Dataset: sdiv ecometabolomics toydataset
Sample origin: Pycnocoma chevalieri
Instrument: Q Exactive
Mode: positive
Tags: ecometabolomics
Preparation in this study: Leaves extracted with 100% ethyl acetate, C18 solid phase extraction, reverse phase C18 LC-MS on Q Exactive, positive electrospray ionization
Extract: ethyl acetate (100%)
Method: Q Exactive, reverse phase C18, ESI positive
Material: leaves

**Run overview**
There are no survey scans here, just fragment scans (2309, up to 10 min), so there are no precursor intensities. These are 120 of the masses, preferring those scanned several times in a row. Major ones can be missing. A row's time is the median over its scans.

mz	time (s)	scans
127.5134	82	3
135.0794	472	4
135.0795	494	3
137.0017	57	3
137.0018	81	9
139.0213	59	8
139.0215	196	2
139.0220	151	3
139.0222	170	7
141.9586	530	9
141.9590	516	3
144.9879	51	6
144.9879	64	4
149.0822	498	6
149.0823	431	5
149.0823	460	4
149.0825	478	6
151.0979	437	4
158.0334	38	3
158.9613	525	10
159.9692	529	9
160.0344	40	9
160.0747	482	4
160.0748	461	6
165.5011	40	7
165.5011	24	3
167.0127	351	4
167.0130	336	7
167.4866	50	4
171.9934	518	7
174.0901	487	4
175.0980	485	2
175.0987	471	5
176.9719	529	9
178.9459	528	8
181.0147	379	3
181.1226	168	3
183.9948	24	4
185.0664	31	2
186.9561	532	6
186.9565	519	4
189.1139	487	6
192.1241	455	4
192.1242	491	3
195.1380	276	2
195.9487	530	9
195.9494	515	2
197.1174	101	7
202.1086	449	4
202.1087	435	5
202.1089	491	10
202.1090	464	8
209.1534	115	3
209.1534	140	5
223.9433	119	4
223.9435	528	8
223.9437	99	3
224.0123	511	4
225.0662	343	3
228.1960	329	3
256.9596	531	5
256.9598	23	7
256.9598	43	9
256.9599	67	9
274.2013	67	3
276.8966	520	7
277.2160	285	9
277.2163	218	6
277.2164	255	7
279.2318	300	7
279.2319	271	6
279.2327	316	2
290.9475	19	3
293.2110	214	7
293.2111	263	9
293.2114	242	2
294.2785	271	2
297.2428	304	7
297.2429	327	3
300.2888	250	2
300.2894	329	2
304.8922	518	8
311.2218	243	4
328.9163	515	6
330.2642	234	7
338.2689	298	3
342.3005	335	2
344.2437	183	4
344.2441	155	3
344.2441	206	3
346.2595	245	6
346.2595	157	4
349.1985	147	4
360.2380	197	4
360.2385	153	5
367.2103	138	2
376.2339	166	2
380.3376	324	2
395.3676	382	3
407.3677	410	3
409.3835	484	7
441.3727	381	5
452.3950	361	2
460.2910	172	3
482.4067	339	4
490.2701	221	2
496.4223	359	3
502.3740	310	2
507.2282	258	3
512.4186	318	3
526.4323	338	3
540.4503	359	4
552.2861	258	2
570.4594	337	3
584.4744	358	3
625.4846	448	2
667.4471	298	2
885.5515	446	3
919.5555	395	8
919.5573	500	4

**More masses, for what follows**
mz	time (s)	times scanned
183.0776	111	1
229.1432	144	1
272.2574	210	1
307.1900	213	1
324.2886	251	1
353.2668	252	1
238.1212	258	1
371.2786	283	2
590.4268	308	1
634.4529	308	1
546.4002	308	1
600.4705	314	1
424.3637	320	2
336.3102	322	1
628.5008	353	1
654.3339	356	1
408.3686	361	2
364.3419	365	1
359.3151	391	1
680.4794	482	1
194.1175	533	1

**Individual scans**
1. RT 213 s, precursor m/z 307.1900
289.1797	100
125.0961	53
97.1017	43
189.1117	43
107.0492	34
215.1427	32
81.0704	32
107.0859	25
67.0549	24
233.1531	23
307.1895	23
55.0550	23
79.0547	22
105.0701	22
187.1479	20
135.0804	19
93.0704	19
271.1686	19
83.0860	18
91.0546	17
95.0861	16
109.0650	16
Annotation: A weak lead: FA 18:5;O2, C18H26O4, [M+H]+. (p = 0.65).
Peak assignments:
- 307.1895 = precursor
- 289.1797 = C18H25O3+
- 271.1686 = C18H23O2+
- 233.1531 = C15H21O2+
- 215.1427 = C15H19O+
- 189.1117 = C9H17O4+
- 187.1479 = C14H19+
- 135.0804 = C9H11O+
- 125.0961 = C8H13O+
- 109.0650 = C7H9O+
- 107.0859 = C8H11+
- 107.0492 = C7H7O+
- 105.0701 = C8H9+
- 97.1017 = C7H13+
- 95.0861 = C7H11+
- 93.0704 = C7H9+
- 91.0546 = C7H7+
- 83.0860 = C6H11+
- 81.0704 = C6H9+
- 79.0547 = C6H7+
- 67.0549 = C5H7+
- 55.0550 = C4H7+

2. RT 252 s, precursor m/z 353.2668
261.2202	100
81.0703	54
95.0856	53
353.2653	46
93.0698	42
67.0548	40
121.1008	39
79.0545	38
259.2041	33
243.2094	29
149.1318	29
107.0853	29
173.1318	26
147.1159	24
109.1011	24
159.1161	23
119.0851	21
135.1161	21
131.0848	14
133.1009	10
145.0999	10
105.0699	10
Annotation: [M+H]+ of MG 18:3, C21H36O4. (p = 0.92).
Peak assignments:
- 353.2653 = precursor
- 261.2202 = C18H29O+
- 173.1318 = C13H17+
- 149.1318 = C11H17+
- 135.1161 = C10H15+
- 133.1009 = C10H13+
- 131.0848 = C10H11+
- 121.1008 = C9H13+
- 119.0851 = C9H11+
- 109.1011 = C8H13+
- 107.0853 = C8H11+
- 105.0699 = C8H9+
- 95.0856 = C7H11+
- 93.0698 = C7H9+
- 81.0703 = C6H9+
- 79.0545 = C6H7+
- 67.0548 = C5H7+

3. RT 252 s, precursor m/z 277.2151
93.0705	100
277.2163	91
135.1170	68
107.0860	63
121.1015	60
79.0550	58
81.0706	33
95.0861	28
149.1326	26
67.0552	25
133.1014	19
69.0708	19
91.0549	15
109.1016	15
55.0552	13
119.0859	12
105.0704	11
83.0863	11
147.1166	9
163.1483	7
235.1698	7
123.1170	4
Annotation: FA 18:3;O, C18H30O3, [M+H-H2O]+ (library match). (fatty acid).
Peak assignments:
- 277.2163 = precursor
- 235.1698 = C15H23O2+
- 163.1483 = C12H19+
- 149.1326 = C11H17+
- 147.1166 = C11H15+
- 135.1170 = C10H15+
- 133.1014 = C10H13+
- 123.1170 = C9H15+
- 121.1015 = C9H13+
- 119.0859 = C9H11+
- 109.1016 = C8H13+
- 107.0860 = C8H11+
- 105.0704 = C8H9+
- 95.0861 = C7H11+
- 93.0705 = C7H9+
- 91.0549 = C7H7+
- 83.0863 = C6H11+
- 81.0706 = C6H9+
- 79.0550 = C6H7+
- 69.0708 = C5H9+
- 67.0552 = C5H7+
- 55.0552 = C4H7+

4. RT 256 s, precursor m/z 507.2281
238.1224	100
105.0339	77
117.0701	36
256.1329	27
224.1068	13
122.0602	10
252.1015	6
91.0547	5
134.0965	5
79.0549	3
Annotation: [M+H]+, C32H30N2O4, O=C(NC(COC(=O)C(Cc1ccccc1)NC(=O)c1ccccc1)Cc1ccccc1)c1ccccc1, Asperphenamate [level 2]. (Organic acids and derivatives / Carboxylic acids and derivatives).
Peak assignments:
- 256.1329 = C16H18NO2+
- 252.1015 = C16H14NO2+
- 238.1224 = C16H16NO+ from *CC(Cc1ccccc1)NC(=O)c1ccccc1
- 224.1068 = C15H14NO+ from *C(Cc1ccccc1)NC(=O)c1ccccc1
- 134.0965 = C9H12N+
- 122.0602 = C7H8NO+ from *NC(=O)c1ccccc1
- 117.0701 = C9H9+
- 105.0339 = C7H5O+ benzoyl
- 91.0547 = C7H7+ benzyl/tropylium
- 79.0549 = C6H7+ from *c1ccccc1

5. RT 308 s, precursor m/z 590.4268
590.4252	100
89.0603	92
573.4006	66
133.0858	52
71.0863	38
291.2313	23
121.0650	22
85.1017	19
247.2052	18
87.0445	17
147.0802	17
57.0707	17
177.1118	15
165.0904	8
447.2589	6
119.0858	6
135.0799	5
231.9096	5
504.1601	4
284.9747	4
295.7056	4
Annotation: [M+NH4]+ of C31H56O9; a weak lead is CCCCCCCCCc1ccc(OCCOCCOCCOCCOCCOCCOCCOCCO)cc1 or something close to it. (p = 0.53). Class: Phenol ethers.
Chance of each structure for C31H56O9 [M+NH4]+:
- CCCCCCCCCc1ccc(OCCOCCOCCOCCOCCOCCOCCOCCO)cc1 42%
- CCCCCCC(C)(C)c1ccc(OCCOCCOCCOCCOCCOCCOCCOCCO)cc1 7%
- CCC(C)CCC(CC)c1ccc(OCCOCCOCCOCCOCCOCCOCCOCCO)cc1 3%
- something else 48%
Peak assignments:
- 590.4252 = precursor
- 573.4006 = C31H57O9+
- 447.2589 = C22H39O9+
- 291.2313 = C19H31O2+
- 247.2052 = C17H27O+
- 165.0904 = C10H13O2+
- 147.0802 = C10H11O+
- 135.0799 = C9H11O+
- 121.0650 = C8H9O+
- 119.0858 = C9H11+
- 87.0445 = C4H7O2+
- 85.1017 = C6H13+
- 71.0863 = C5H11+
- 57.0707 = C4H9+

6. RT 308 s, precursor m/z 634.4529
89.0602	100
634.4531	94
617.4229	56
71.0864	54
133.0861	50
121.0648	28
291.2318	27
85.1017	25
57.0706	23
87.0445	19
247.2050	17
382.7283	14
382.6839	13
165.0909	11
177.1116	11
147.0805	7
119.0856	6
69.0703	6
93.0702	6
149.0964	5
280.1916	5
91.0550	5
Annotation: [M+NH4]+ of C33H60O10; best candidate, uncertain: Nonoxynol-9, CCCCCCCCCc1ccc(OCCOCCOCCOCCOCCOCCOCCOCCOCCO)cc1. (p = 0.53).
Chance of each structure for C33H60O10 [M+NH4]+:
- Nonoxynol-9, CCCCCCCCCc1ccc(OCCOCCOCCOCCOCCOCCOCCOCCOCCO)cc1 53%
- CCCCCCC(C)(C)c1ccc(OCCOCCOCCOCCOCCOCCOCCOCCOCCO)cc1 8%
- CCC(C)CC(C)(CC)c1ccc(OCCOCCOCCOCCOCCOCCOCCOCCOCCO)cc1 6%
- CCC(C)CCC(CC)c1ccc(OCCOCCOCCOCCOCCOCCOCCOCCOCCO)cc1 6%
- something else 27%
Peak assignments:
- 634.4531 = precursor
- 291.2318 = C19H31O2+
- 280.1916 = C16H26NO3+
- 247.2050 = C17H27O+
- 177.1116 = C8H17O4+
- 165.0909 = C10H13O2+
- 149.0964 = C10H13O+
- 147.0805 = C10H11O+
- 133.0861 = C6H13O3+
- 121.0648 = C8H9O+
- 119.0856 = C9H11+
- 93.0702 = C7H9+
- 91.0550 = C7H7+
- 89.0602 = C4H9O2+
- 87.0445 = C4H7O2+
- 85.1017 = C6H13+
- 71.0864 = C5H11+
- 69.0703 = C5H9+
- 57.0706 = C4H9+

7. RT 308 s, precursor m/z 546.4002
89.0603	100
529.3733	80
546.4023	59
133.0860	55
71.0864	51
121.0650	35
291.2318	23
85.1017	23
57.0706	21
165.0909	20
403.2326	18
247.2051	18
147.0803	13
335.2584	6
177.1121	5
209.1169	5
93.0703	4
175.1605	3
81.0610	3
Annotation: [M+NH4]+ of C29H52O8; best candidate, uncertain: CCCCCCCCCc1ccc(OCCOCCOCCOCCOCCOCCOCCO)cc1. (p = 0.56). Class: Phenol ethers.
Chance of each structure for C29H52O8 [M+NH4]+:
- CCCCCCCCCc1ccc(OCCOCCOCCOCCOCCOCCOCCO)cc1 56%
- CCCCCCC(C)(C)c1ccc(OCCOCCOCCOCCOCCOCCOCCO)cc1 9%
- CCC(C)CCC(CC)c1ccc(OCCOCCOCCOCCOCCOCCOCCO)cc1 4%
- something else 31%
Peak assignments:
- 546.4023 = precursor
- 529.3733 = C29H53O8+
- 403.2326 = C20H35O8+
- 291.2318 = C19H31O2+
- 247.2051 = C17H27O+
- 209.1169 = C12H17O3+
- 165.0909 = C10H13O2+
- 147.0803 = C10H11O+
- 121.0650 = C8H9O+
- 93.0703 = C7H9+
- 85.1017 = C6H13+
- 71.0864 = C5H11+
- 57.0706 = C4H9+

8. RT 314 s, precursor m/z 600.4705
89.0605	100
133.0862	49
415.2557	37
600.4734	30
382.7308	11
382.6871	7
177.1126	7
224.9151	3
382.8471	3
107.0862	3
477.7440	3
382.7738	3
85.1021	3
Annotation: [M+NH4]+ of C30H62O10; a weak lead is Polidocanol, CCCCCCCCCCCCOCCOCCOCCOCCOCCOCCOCCOCCOCCO or something close to it. (p = 0.70). Class: Organooxygen compounds.
Peak assignments:
- 600.4734 = precursor
- 415.2557 = C18H39O10+
- 177.1126 = C8H17O4+
- 133.0862 = C6H13O3+
- 89.0605 = C4H9O2+

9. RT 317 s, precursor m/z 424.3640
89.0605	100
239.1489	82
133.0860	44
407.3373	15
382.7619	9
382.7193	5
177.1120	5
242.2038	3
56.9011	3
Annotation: [M+NH4]+ of C22H46O6; probably Laureth-5, CCCCCCCCCCCCOCCOCCOCCOCCOCCO or a near isomer. (p = 0.76). Class: Organooxygen compounds.
Chance of each structure for C22H46O6 [M+NH4]+:
- Laureth-5, CCCCCCCCCCCCOCCOCCOCCOCCOCCO 24%
- CCCCCCCCCCC(C)OCCOCCOCCOCCOCCO 17%
- CCCCCCCCCC(CC)OCCOCCOCCOCCOCCO 9%
- CCCCCCCC(CCCC)OCCOCCOCCOCCOCCO 4%
- something else 46%
Peak assignments:
- 407.3373 = C22H47O6+
- 239.1489 = C10H23O6+

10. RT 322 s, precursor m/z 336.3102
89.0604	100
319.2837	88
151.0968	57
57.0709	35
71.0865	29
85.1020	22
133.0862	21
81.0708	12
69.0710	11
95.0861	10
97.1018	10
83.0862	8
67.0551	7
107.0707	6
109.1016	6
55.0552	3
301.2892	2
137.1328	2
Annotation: [M+NH4]+ of C18H38O4; probably Triethylene Glycol Monododecyl Ether, CCCCCCCCCCCCOCCOCCOCCO or a near isomer. (p = 0.78). Class: Organooxygen compounds.
Peak assignments:
- 319.2837 = C18H39O4+
- 151.0968 = C6H15O4+
- 109.1016 = C8H13+
- 107.0707 = C4H11O3+
- 97.1018 = C7H13+
- 95.0861 = C7H11+
- 85.1020 = C6H13+
- 83.0862 = C6H11+
- 81.0708 = C6H9+
- 71.0865 = C5H11+
- 69.0710 = C5H9+
- 67.0551 = C5H7+
- 57.0709 = C4H9+

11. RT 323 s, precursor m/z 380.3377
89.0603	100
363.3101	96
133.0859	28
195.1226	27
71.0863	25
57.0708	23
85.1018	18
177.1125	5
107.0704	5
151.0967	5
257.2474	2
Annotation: [M+NH4]+ of C20H42O5; probably 3,6,9,12-Tetraoxatetracosan-1-ol, CCCCCCCCCCCCOCCOCCOCCOCCO or a near isomer. (p = 0.81). Class: Organooxygen compounds.
Peak assignments:
- 363.3101 = C20H43O5+
- 195.1226 = C8H19O5+
- 151.0967 = C6H15O4+
- 107.0704 = C4H11O3+
- 85.1018 = C6H13+
- 71.0863 = C5H11+
- 57.0708 = C4H9+

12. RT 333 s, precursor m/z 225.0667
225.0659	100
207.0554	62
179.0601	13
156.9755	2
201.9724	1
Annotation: [M+H]+ of C13H8N2O2, probably phenazine-1-carboxylic acid, O=C(O)c1cccc2nc3ccccc3nc12. (p = 0.90). Class: Diazanaphthalenes.
Chance of each structure for C13H8N2O2 [M+H]+:
- phenazine-1-carboxylic acid, O=C(O)c1cccc2nc3ccccc3nc12 90%
- something else 10%
Peak assignments:
- 225.0659 = precursor
- 207.0554 = C13H7N2O+
- 179.0601 = C12H7N2+

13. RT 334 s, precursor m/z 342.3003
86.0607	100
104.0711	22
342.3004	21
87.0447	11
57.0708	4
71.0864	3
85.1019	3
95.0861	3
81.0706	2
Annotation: Neutral formula C20H39NO3 ([M+H]+); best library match GABA-C16:0, SMILES O=C(CCCCCCCCCCCCCCC)NCCCC(=O)O. Alternative with the same formula: N-Stearoylglycine.
Peak assignments:
- 342.3004 = precursor
- 104.0711 = C4H10NO2+
- 95.0861 = C7H11+
- 87.0447 = C4H7O2+
- 86.0607 = C4H8NO+
- 85.1019 = C6H13+
- 81.0706 = C6H9+
- 71.0864 = C5H11+
- 57.0708 = C4H9+

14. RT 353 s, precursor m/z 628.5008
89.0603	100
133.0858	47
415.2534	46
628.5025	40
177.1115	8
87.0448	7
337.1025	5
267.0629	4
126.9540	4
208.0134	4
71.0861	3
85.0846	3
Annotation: [M+NH4]+ of C32H66O10; a weak lead is CCCCCCCCCCCCCCOCCOCCOCCOCCOCCOCCOCCOCCOCCO or something close to it. (p = 0.65). Class: Organooxygen compounds.
Peak assignments:
- 628.5025 = precursor
- 415.2534 = C18H39O10+
- 177.1115 = C8H17O4+
- 133.0858 = C6H13O3+
- 89.0603 = C4H9O2+
- 87.0448 = C4H7O2+

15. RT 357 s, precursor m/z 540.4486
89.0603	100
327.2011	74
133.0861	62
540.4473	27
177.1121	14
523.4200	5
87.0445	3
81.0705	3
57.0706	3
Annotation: [M+NH4]+ of C28H58O8; a weak lead is CCCCCCCCCCCCCCOCCOCCOCCOCCOCCOCCOCCO or something close to it. (p = 0.61). Class: Organooxygen compounds.
Peak assignments:
- 540.4473 = precursor
- 523.4200 = C28H59O8+
- 327.2011 = C14H31O8+

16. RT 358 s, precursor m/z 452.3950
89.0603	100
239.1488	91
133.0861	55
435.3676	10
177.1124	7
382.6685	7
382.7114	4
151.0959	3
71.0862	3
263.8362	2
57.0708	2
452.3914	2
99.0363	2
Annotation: [M+NH4]+ of C24H50O6; probably CCCCCCCCCCCCCCOCCOCCOCCOCCOCCO or a near isomer. (p = 0.75). Class: Organooxygen compounds.
Peak assignments:
- 452.3914 = precursor
- 435.3676 = C24H51O6+
- 239.1488 = C10H23O6+

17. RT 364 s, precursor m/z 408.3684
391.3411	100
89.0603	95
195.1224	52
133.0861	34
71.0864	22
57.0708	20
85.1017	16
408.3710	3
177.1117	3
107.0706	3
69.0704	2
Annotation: [M+NH4]+ of C22H46O5; a weak lead is 2-[2-[2-(2-tetradecoxyethoxy)ethoxy]ethoxy]ethanol, CCCCCCCCCCCCCCOCCOCCOCCOCCO or something close to it. (p = 0.69). Class: Organooxygen compounds.
Peak assignments:
- 408.3710 = precursor
- 391.3411 = C22H47O5+
- 195.1224 = C8H19O5+
- 85.1017 = C6H13+
- 71.0864 = C5H11+
- 57.0708 = C4H9+

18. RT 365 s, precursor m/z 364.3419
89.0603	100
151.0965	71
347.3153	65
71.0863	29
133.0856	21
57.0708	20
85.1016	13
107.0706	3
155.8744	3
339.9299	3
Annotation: [M+NH4]+ of C20H42O4; a weak lead is 2-[2-(2-tetradecoxyethoxy)ethoxy]ethanol, CCCCCCCCCCCCCCOCCOCCOCCO or something close to it. (p = 0.59). Class: Organooxygen compounds.
Peak assignments:
- 347.3153 = C20H43O4+
- 151.0965 = C6H15O4+
- 85.1016 = C6H13+
- 71.0863 = C5H11+
- 57.0708 = C4H9+

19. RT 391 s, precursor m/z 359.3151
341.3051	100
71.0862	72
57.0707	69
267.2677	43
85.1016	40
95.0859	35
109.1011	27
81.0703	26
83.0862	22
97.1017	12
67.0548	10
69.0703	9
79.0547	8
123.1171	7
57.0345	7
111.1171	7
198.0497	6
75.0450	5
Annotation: MG 18:0, C21H42O4, [M+H]+ (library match). Branching and the place of the chain on the backbone are not determined. Compound class: monoacylglycerol.
Peak assignments:
- 341.3051 = C21H41O3+
- 267.2677 = C18H35O+
- 123.1171 = C9H15+
- 111.1171 = C8H15+
- 109.1011 = C8H13+
- 97.1017 = C7H13+
- 95.0859 = C7H11+
- 85.1016 = C6H13+
- 83.0862 = C6H11+
- 81.0703 = C6H9+
- 75.0450 = C3H7O2+
- 71.0862 = C5H11+
- 69.0703 = C5H9+
- 67.0548 = C5H7+
- 57.0707 = C4H9+
- 57.0345 = C3H5O+

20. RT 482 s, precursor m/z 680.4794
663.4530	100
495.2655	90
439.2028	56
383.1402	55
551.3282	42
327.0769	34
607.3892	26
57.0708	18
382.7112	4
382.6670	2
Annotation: [M+NH4]+ of C42H63O4P, probably Tris(2,4-di-tert-butylphenyl)phosphate, CC(C)(C)c1ccc(OP(=O)(Oc2ccc(C(C)(C)C)cc2C(C)(C)C)Oc2ccc(C(C)(C)C)cc2C(C)(C)C)c(C(C)(C)C)c1. (p = 0.83). Class: Organic phosphoric acids and derivatives.
Chance of each structure for C42H63O4P [M+NH4]+:
- Tris(2,4-di-tert-butylphenyl)phosphate, CC(C)(C)c1ccc(OP(=O)(Oc2ccc(C(C)(C)C)cc2C(C)(C)C)Oc2ccc(C(C)(C)C)cc2C(C)(C)C)c(C(C)(C)C)c1 83%
- something else 17%
Peak assignments:
- 663.4530 = C42H64O4P+
- 607.3892 = C38H56O4P+
- 551.3282 = C34H48O4P+
- 495.2655 = C30H40O4P+
- 439.2028 = C26H32O4P+
- 383.1402 = C22H24O4P+
- 327.0769 = C18H16O4P+
- 57.0708 = C4H9+ from *C(C)(C)C

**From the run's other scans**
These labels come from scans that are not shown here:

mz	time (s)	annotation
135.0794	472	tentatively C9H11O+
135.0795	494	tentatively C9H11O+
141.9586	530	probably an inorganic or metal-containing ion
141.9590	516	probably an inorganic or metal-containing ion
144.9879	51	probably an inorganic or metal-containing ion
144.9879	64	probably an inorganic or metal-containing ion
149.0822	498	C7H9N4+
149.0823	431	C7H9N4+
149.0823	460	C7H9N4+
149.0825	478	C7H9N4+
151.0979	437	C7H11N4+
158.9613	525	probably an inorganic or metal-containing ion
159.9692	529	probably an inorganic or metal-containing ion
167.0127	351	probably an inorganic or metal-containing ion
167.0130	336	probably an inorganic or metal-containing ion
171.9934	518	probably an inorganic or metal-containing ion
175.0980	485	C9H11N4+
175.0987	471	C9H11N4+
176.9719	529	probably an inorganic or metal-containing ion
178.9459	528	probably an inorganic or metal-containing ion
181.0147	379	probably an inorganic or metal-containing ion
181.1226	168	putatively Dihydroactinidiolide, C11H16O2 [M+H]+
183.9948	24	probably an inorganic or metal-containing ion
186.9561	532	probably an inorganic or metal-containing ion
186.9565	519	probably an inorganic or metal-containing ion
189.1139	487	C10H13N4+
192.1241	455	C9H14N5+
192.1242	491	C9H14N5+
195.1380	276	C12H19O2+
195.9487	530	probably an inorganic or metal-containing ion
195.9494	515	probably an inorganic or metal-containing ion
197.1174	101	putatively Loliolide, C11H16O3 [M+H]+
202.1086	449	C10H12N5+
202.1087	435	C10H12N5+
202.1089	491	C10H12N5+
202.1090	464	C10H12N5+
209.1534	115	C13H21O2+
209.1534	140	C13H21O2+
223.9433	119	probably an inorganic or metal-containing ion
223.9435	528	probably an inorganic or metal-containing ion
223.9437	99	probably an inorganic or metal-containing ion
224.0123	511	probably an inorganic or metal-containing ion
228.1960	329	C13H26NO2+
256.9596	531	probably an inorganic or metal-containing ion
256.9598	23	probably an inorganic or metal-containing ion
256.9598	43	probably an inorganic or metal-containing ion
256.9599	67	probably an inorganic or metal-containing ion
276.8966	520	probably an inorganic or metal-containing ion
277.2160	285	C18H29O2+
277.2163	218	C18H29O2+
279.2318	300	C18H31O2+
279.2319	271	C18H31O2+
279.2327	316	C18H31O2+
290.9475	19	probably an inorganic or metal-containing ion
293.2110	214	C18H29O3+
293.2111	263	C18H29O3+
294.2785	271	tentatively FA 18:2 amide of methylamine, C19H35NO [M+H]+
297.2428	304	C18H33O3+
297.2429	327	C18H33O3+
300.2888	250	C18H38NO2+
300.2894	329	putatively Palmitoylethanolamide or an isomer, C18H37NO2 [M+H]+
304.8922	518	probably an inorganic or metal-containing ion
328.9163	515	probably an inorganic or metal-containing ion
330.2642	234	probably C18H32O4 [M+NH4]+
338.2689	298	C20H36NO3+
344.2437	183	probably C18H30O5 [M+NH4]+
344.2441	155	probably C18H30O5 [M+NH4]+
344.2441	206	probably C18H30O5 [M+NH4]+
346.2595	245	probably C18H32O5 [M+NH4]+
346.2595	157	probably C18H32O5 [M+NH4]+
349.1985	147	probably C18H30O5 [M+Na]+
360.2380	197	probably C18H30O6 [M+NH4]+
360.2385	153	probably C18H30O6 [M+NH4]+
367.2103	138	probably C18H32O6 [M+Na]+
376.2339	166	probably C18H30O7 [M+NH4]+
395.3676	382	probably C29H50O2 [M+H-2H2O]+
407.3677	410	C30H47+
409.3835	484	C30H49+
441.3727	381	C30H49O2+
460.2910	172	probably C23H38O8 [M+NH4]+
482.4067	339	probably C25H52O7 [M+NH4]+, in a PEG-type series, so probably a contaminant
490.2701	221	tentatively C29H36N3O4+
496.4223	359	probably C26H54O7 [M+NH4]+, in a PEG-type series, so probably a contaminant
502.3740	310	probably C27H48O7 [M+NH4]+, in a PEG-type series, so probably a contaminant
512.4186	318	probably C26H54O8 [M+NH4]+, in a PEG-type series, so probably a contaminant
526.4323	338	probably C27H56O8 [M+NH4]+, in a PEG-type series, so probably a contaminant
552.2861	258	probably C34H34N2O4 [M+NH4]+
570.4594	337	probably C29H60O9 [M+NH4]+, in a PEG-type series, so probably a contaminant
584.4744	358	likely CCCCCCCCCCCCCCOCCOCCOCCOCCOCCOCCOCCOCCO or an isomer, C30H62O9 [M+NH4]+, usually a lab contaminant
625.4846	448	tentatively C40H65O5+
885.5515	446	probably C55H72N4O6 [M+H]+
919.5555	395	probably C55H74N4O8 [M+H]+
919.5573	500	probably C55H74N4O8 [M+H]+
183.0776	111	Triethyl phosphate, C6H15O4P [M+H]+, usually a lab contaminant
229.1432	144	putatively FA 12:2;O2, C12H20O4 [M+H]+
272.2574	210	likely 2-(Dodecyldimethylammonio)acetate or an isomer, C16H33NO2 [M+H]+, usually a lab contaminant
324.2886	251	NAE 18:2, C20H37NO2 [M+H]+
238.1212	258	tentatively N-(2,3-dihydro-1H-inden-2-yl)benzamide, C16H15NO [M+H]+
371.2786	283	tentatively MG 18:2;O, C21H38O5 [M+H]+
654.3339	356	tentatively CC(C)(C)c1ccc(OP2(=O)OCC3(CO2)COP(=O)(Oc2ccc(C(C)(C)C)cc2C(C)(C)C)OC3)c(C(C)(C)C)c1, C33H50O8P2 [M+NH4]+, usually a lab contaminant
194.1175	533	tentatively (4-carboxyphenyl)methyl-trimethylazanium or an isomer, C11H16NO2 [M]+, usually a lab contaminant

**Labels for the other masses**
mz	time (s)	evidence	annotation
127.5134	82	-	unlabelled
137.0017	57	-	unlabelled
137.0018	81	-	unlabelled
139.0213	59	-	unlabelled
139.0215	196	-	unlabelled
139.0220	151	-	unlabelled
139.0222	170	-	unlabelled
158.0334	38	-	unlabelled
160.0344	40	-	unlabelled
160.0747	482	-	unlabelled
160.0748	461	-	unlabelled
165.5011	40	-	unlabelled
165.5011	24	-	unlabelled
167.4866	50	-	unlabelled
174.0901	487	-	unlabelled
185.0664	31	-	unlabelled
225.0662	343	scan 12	likely phenazine-1-carboxylic acid, C13H8N2O2 [M+H]+
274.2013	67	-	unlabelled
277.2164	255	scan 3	putatively FA 18:3;O, C18H30O3 [M+H-H2O]+
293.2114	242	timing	probably [M+H-2H2O]+ of the molecule that gives 346.2595 (C18H32O5)
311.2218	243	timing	probably [M+H-H2O]+ of the molecule that gives 346.2595 (C18H32O5)
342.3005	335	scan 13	putatively GABA-C16:0 or an isomer, C20H39NO3 [M+H]+
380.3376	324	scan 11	likely 3,6,9,12-Tetraoxatetracosan-1-ol or an isomer, C20H42O5 [M+NH4]+, usually a lab contaminant
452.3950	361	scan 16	likely CCCCCCCCCCCCCCOCCOCCOCCOCCOCCO or an isomer, C24H50O6 [M+NH4]+, usually a lab contaminant
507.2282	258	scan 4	putatively Asperphenamate, C32H30N2O4 [M+H]+
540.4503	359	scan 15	tentatively CCCCCCCCCCCCCCOCCOCCOCCOCCOCCOCCOCCO or an isomer, C28H58O8 [M+NH4]+, usually a lab contaminant
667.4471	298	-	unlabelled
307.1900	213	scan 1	tentatively FA 18:5;O2, C18H26O4 [M+H]+
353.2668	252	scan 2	MG 18:3, C21H36O4 [M+H]+
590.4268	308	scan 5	tentatively CCCCCCCCCc1ccc(OCCOCCOCCOCCOCCOCCOCCOCCO)cc1 or an isomer, C31H56O9 [M+NH4]+, usually a lab contaminant
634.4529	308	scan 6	tentatively Nonoxynol-9, C33H60O10 [M+NH4]+, usually a lab contaminant
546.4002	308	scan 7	tentatively CCCCCCCCCc1ccc(OCCOCCOCCOCCOCCOCCOCCO)cc1, C29H52O8 [M+NH4]+, usually a lab contaminant
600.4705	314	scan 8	tentatively Polidocanol or an isomer, C30H62O10 [M+NH4]+, usually a lab contaminant
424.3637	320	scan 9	likely Laureth-5 or an isomer, C22H46O6 [M+NH4]+, usually a lab contaminant
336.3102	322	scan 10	likely Triethylene Glycol Monododecyl Ether or an isomer, C18H38O4 [M+NH4]+, usually a lab contaminant
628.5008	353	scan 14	tentatively CCCCCCCCCCCCCCOCCOCCOCCOCCOCCOCCOCCOCCOCCO or an isomer, C32H66O10 [M+NH4]+, usually a lab contaminant
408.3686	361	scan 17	tentatively 2-[2-[2-(2-tetradecoxyethoxy)ethoxy]ethoxy]ethanol or an isomer, C22H46O5 [M+NH4]+, usually a lab contaminant
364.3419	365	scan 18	tentatively 2-[2-(2-tetradecoxyethoxy)ethoxy]ethanol or an isomer, C20H42O4 [M+NH4]+, usually a lab contaminant
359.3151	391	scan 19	putatively MG 18:0, C21H42O4 [M+H]+
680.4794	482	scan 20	likely Tris(2,4-di-tert-butylphenyl)phosphate, C42H63O4P [M+NH4]+, usually a lab contaminant

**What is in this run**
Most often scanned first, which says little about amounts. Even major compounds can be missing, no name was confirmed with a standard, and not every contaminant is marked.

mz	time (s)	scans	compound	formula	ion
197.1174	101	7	putatively Loliolide	C11H16O3	[M+H]+
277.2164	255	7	putatively FA 18:3;O	C18H30O3	[M+H-H2O]+
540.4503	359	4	tentatively CCCCCCCCCCCCCCOCCOCCOCCOCCOCCOCCOCCO or an isomer, usually a lab contaminant	C28H58O8	[M+NH4]+
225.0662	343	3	likely phenazine-1-carboxylic acid	C13H8N2O2	[M+H]+
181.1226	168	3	putatively Dihydroactinidiolide	C11H16O2	[M+H]+
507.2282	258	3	putatively Asperphenamate	C32H30N2O4	[M+H]+
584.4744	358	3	likely CCCCCCCCCCCCCCOCCOCCOCCOCCOCCOCCOCCOCCO or an isomer, usually a lab contaminant	C30H62O9	[M+NH4]+
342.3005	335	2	putatively GABA-C16:0 or an isomer	C20H39NO3	[M+H]+
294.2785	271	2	tentatively FA 18:2 amide of methylamine	C19H35NO	[M+H]+
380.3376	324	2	likely 3,6,9,12-Tetraoxatetracosan-1-ol or an isomer, usually a lab contaminant	C20H42O5	[M+NH4]+
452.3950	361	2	likely CCCCCCCCCCCCCCOCCOCCOCCOCCOCCO or an isomer, usually a lab contaminant	C24H50O6	[M+NH4]+
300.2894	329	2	putatively Palmitoylethanolamide or an isomer	C18H37NO2	[M+H]+
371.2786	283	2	tentatively MG 18:2;O	C21H38O5	[M+H]+
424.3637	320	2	likely Laureth-5 or an isomer, usually a lab contaminant	C22H46O6	[M+NH4]+
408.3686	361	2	tentatively 2-[2-[2-(2-tetradecoxyethoxy)ethoxy]ethoxy]ethanol or an isomer, usually a lab contaminant	C22H46O5	[M+NH4]+
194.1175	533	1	tentatively (4-carboxyphenyl)methyl-trimethylazanium or an isomer, usually a lab contaminant	C11H16NO2	[M]+
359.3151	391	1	putatively MG 18:0	C21H42O4	[M+H]+
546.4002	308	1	tentatively CCCCCCCCCc1ccc(OCCOCCOCCOCCOCCOCCOCCO)cc1, usually a lab contaminant	C29H52O8	[M+NH4]+
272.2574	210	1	likely 2-(Dodecyldimethylammonio)acetate or an isomer, usually a lab contaminant	C16H33NO2	[M+H]+
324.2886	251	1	NAE 18:2	C20H37NO2	[M+H]+
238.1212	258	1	tentatively N-(2,3-dihydro-1H-inden-2-yl)benzamide	C16H15NO	[M+H]+
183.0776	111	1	Triethyl phosphate, usually a lab contaminant	C6H15O4P	[M+H]+
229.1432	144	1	putatively FA 12:2;O2	C12H20O4	[M+H]+
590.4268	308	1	tentatively CCCCCCCCCc1ccc(OCCOCCOCCOCCOCCOCCOCCOCCO)cc1 or an isomer, usually a lab contaminant	C31H56O9	[M+NH4]+
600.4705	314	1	tentatively Polidocanol or an isomer, usually a lab contaminant	C30H62O10	[M+NH4]+
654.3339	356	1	tentatively CC(C)(C)c1ccc(OP2(=O)OCC3(CO2)COP(=O)(Oc2ccc(C(C)(C)C)cc2C(C)(C)C)OC3)c(C(C)(C)C)c1, usually a lab contaminant	C33H50O8P2	[M+NH4]+
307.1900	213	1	tentatively FA 18:5;O2	C18H26O4	[M+H]+
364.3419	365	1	tentatively 2-[2-(2-tetradecoxyethoxy)ethoxy]ethanol or an isomer, usually a lab contaminant	C20H42O4	[M+NH4]+
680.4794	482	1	likely Tris(2,4-di-tert-butylphenyl)phosphate, usually a lab contaminant	C42H63O4P	[M+NH4]+
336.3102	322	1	likely Triethylene Glycol Monododecyl Ether or an isomer, usually a lab contaminant	C18H38O4	[M+NH4]+
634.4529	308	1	tentatively Nonoxynol-9, usually a lab contaminant	C33H60O10	[M+NH4]+
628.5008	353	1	tentatively CCCCCCCCCCCCCCOCCOCCOCCOCCOCCOCCOCCOCCOCCO or an isomer, usually a lab contaminant	C32H66O10	[M+NH4]+
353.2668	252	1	MG 18:3	C21H36O4	[M+H]+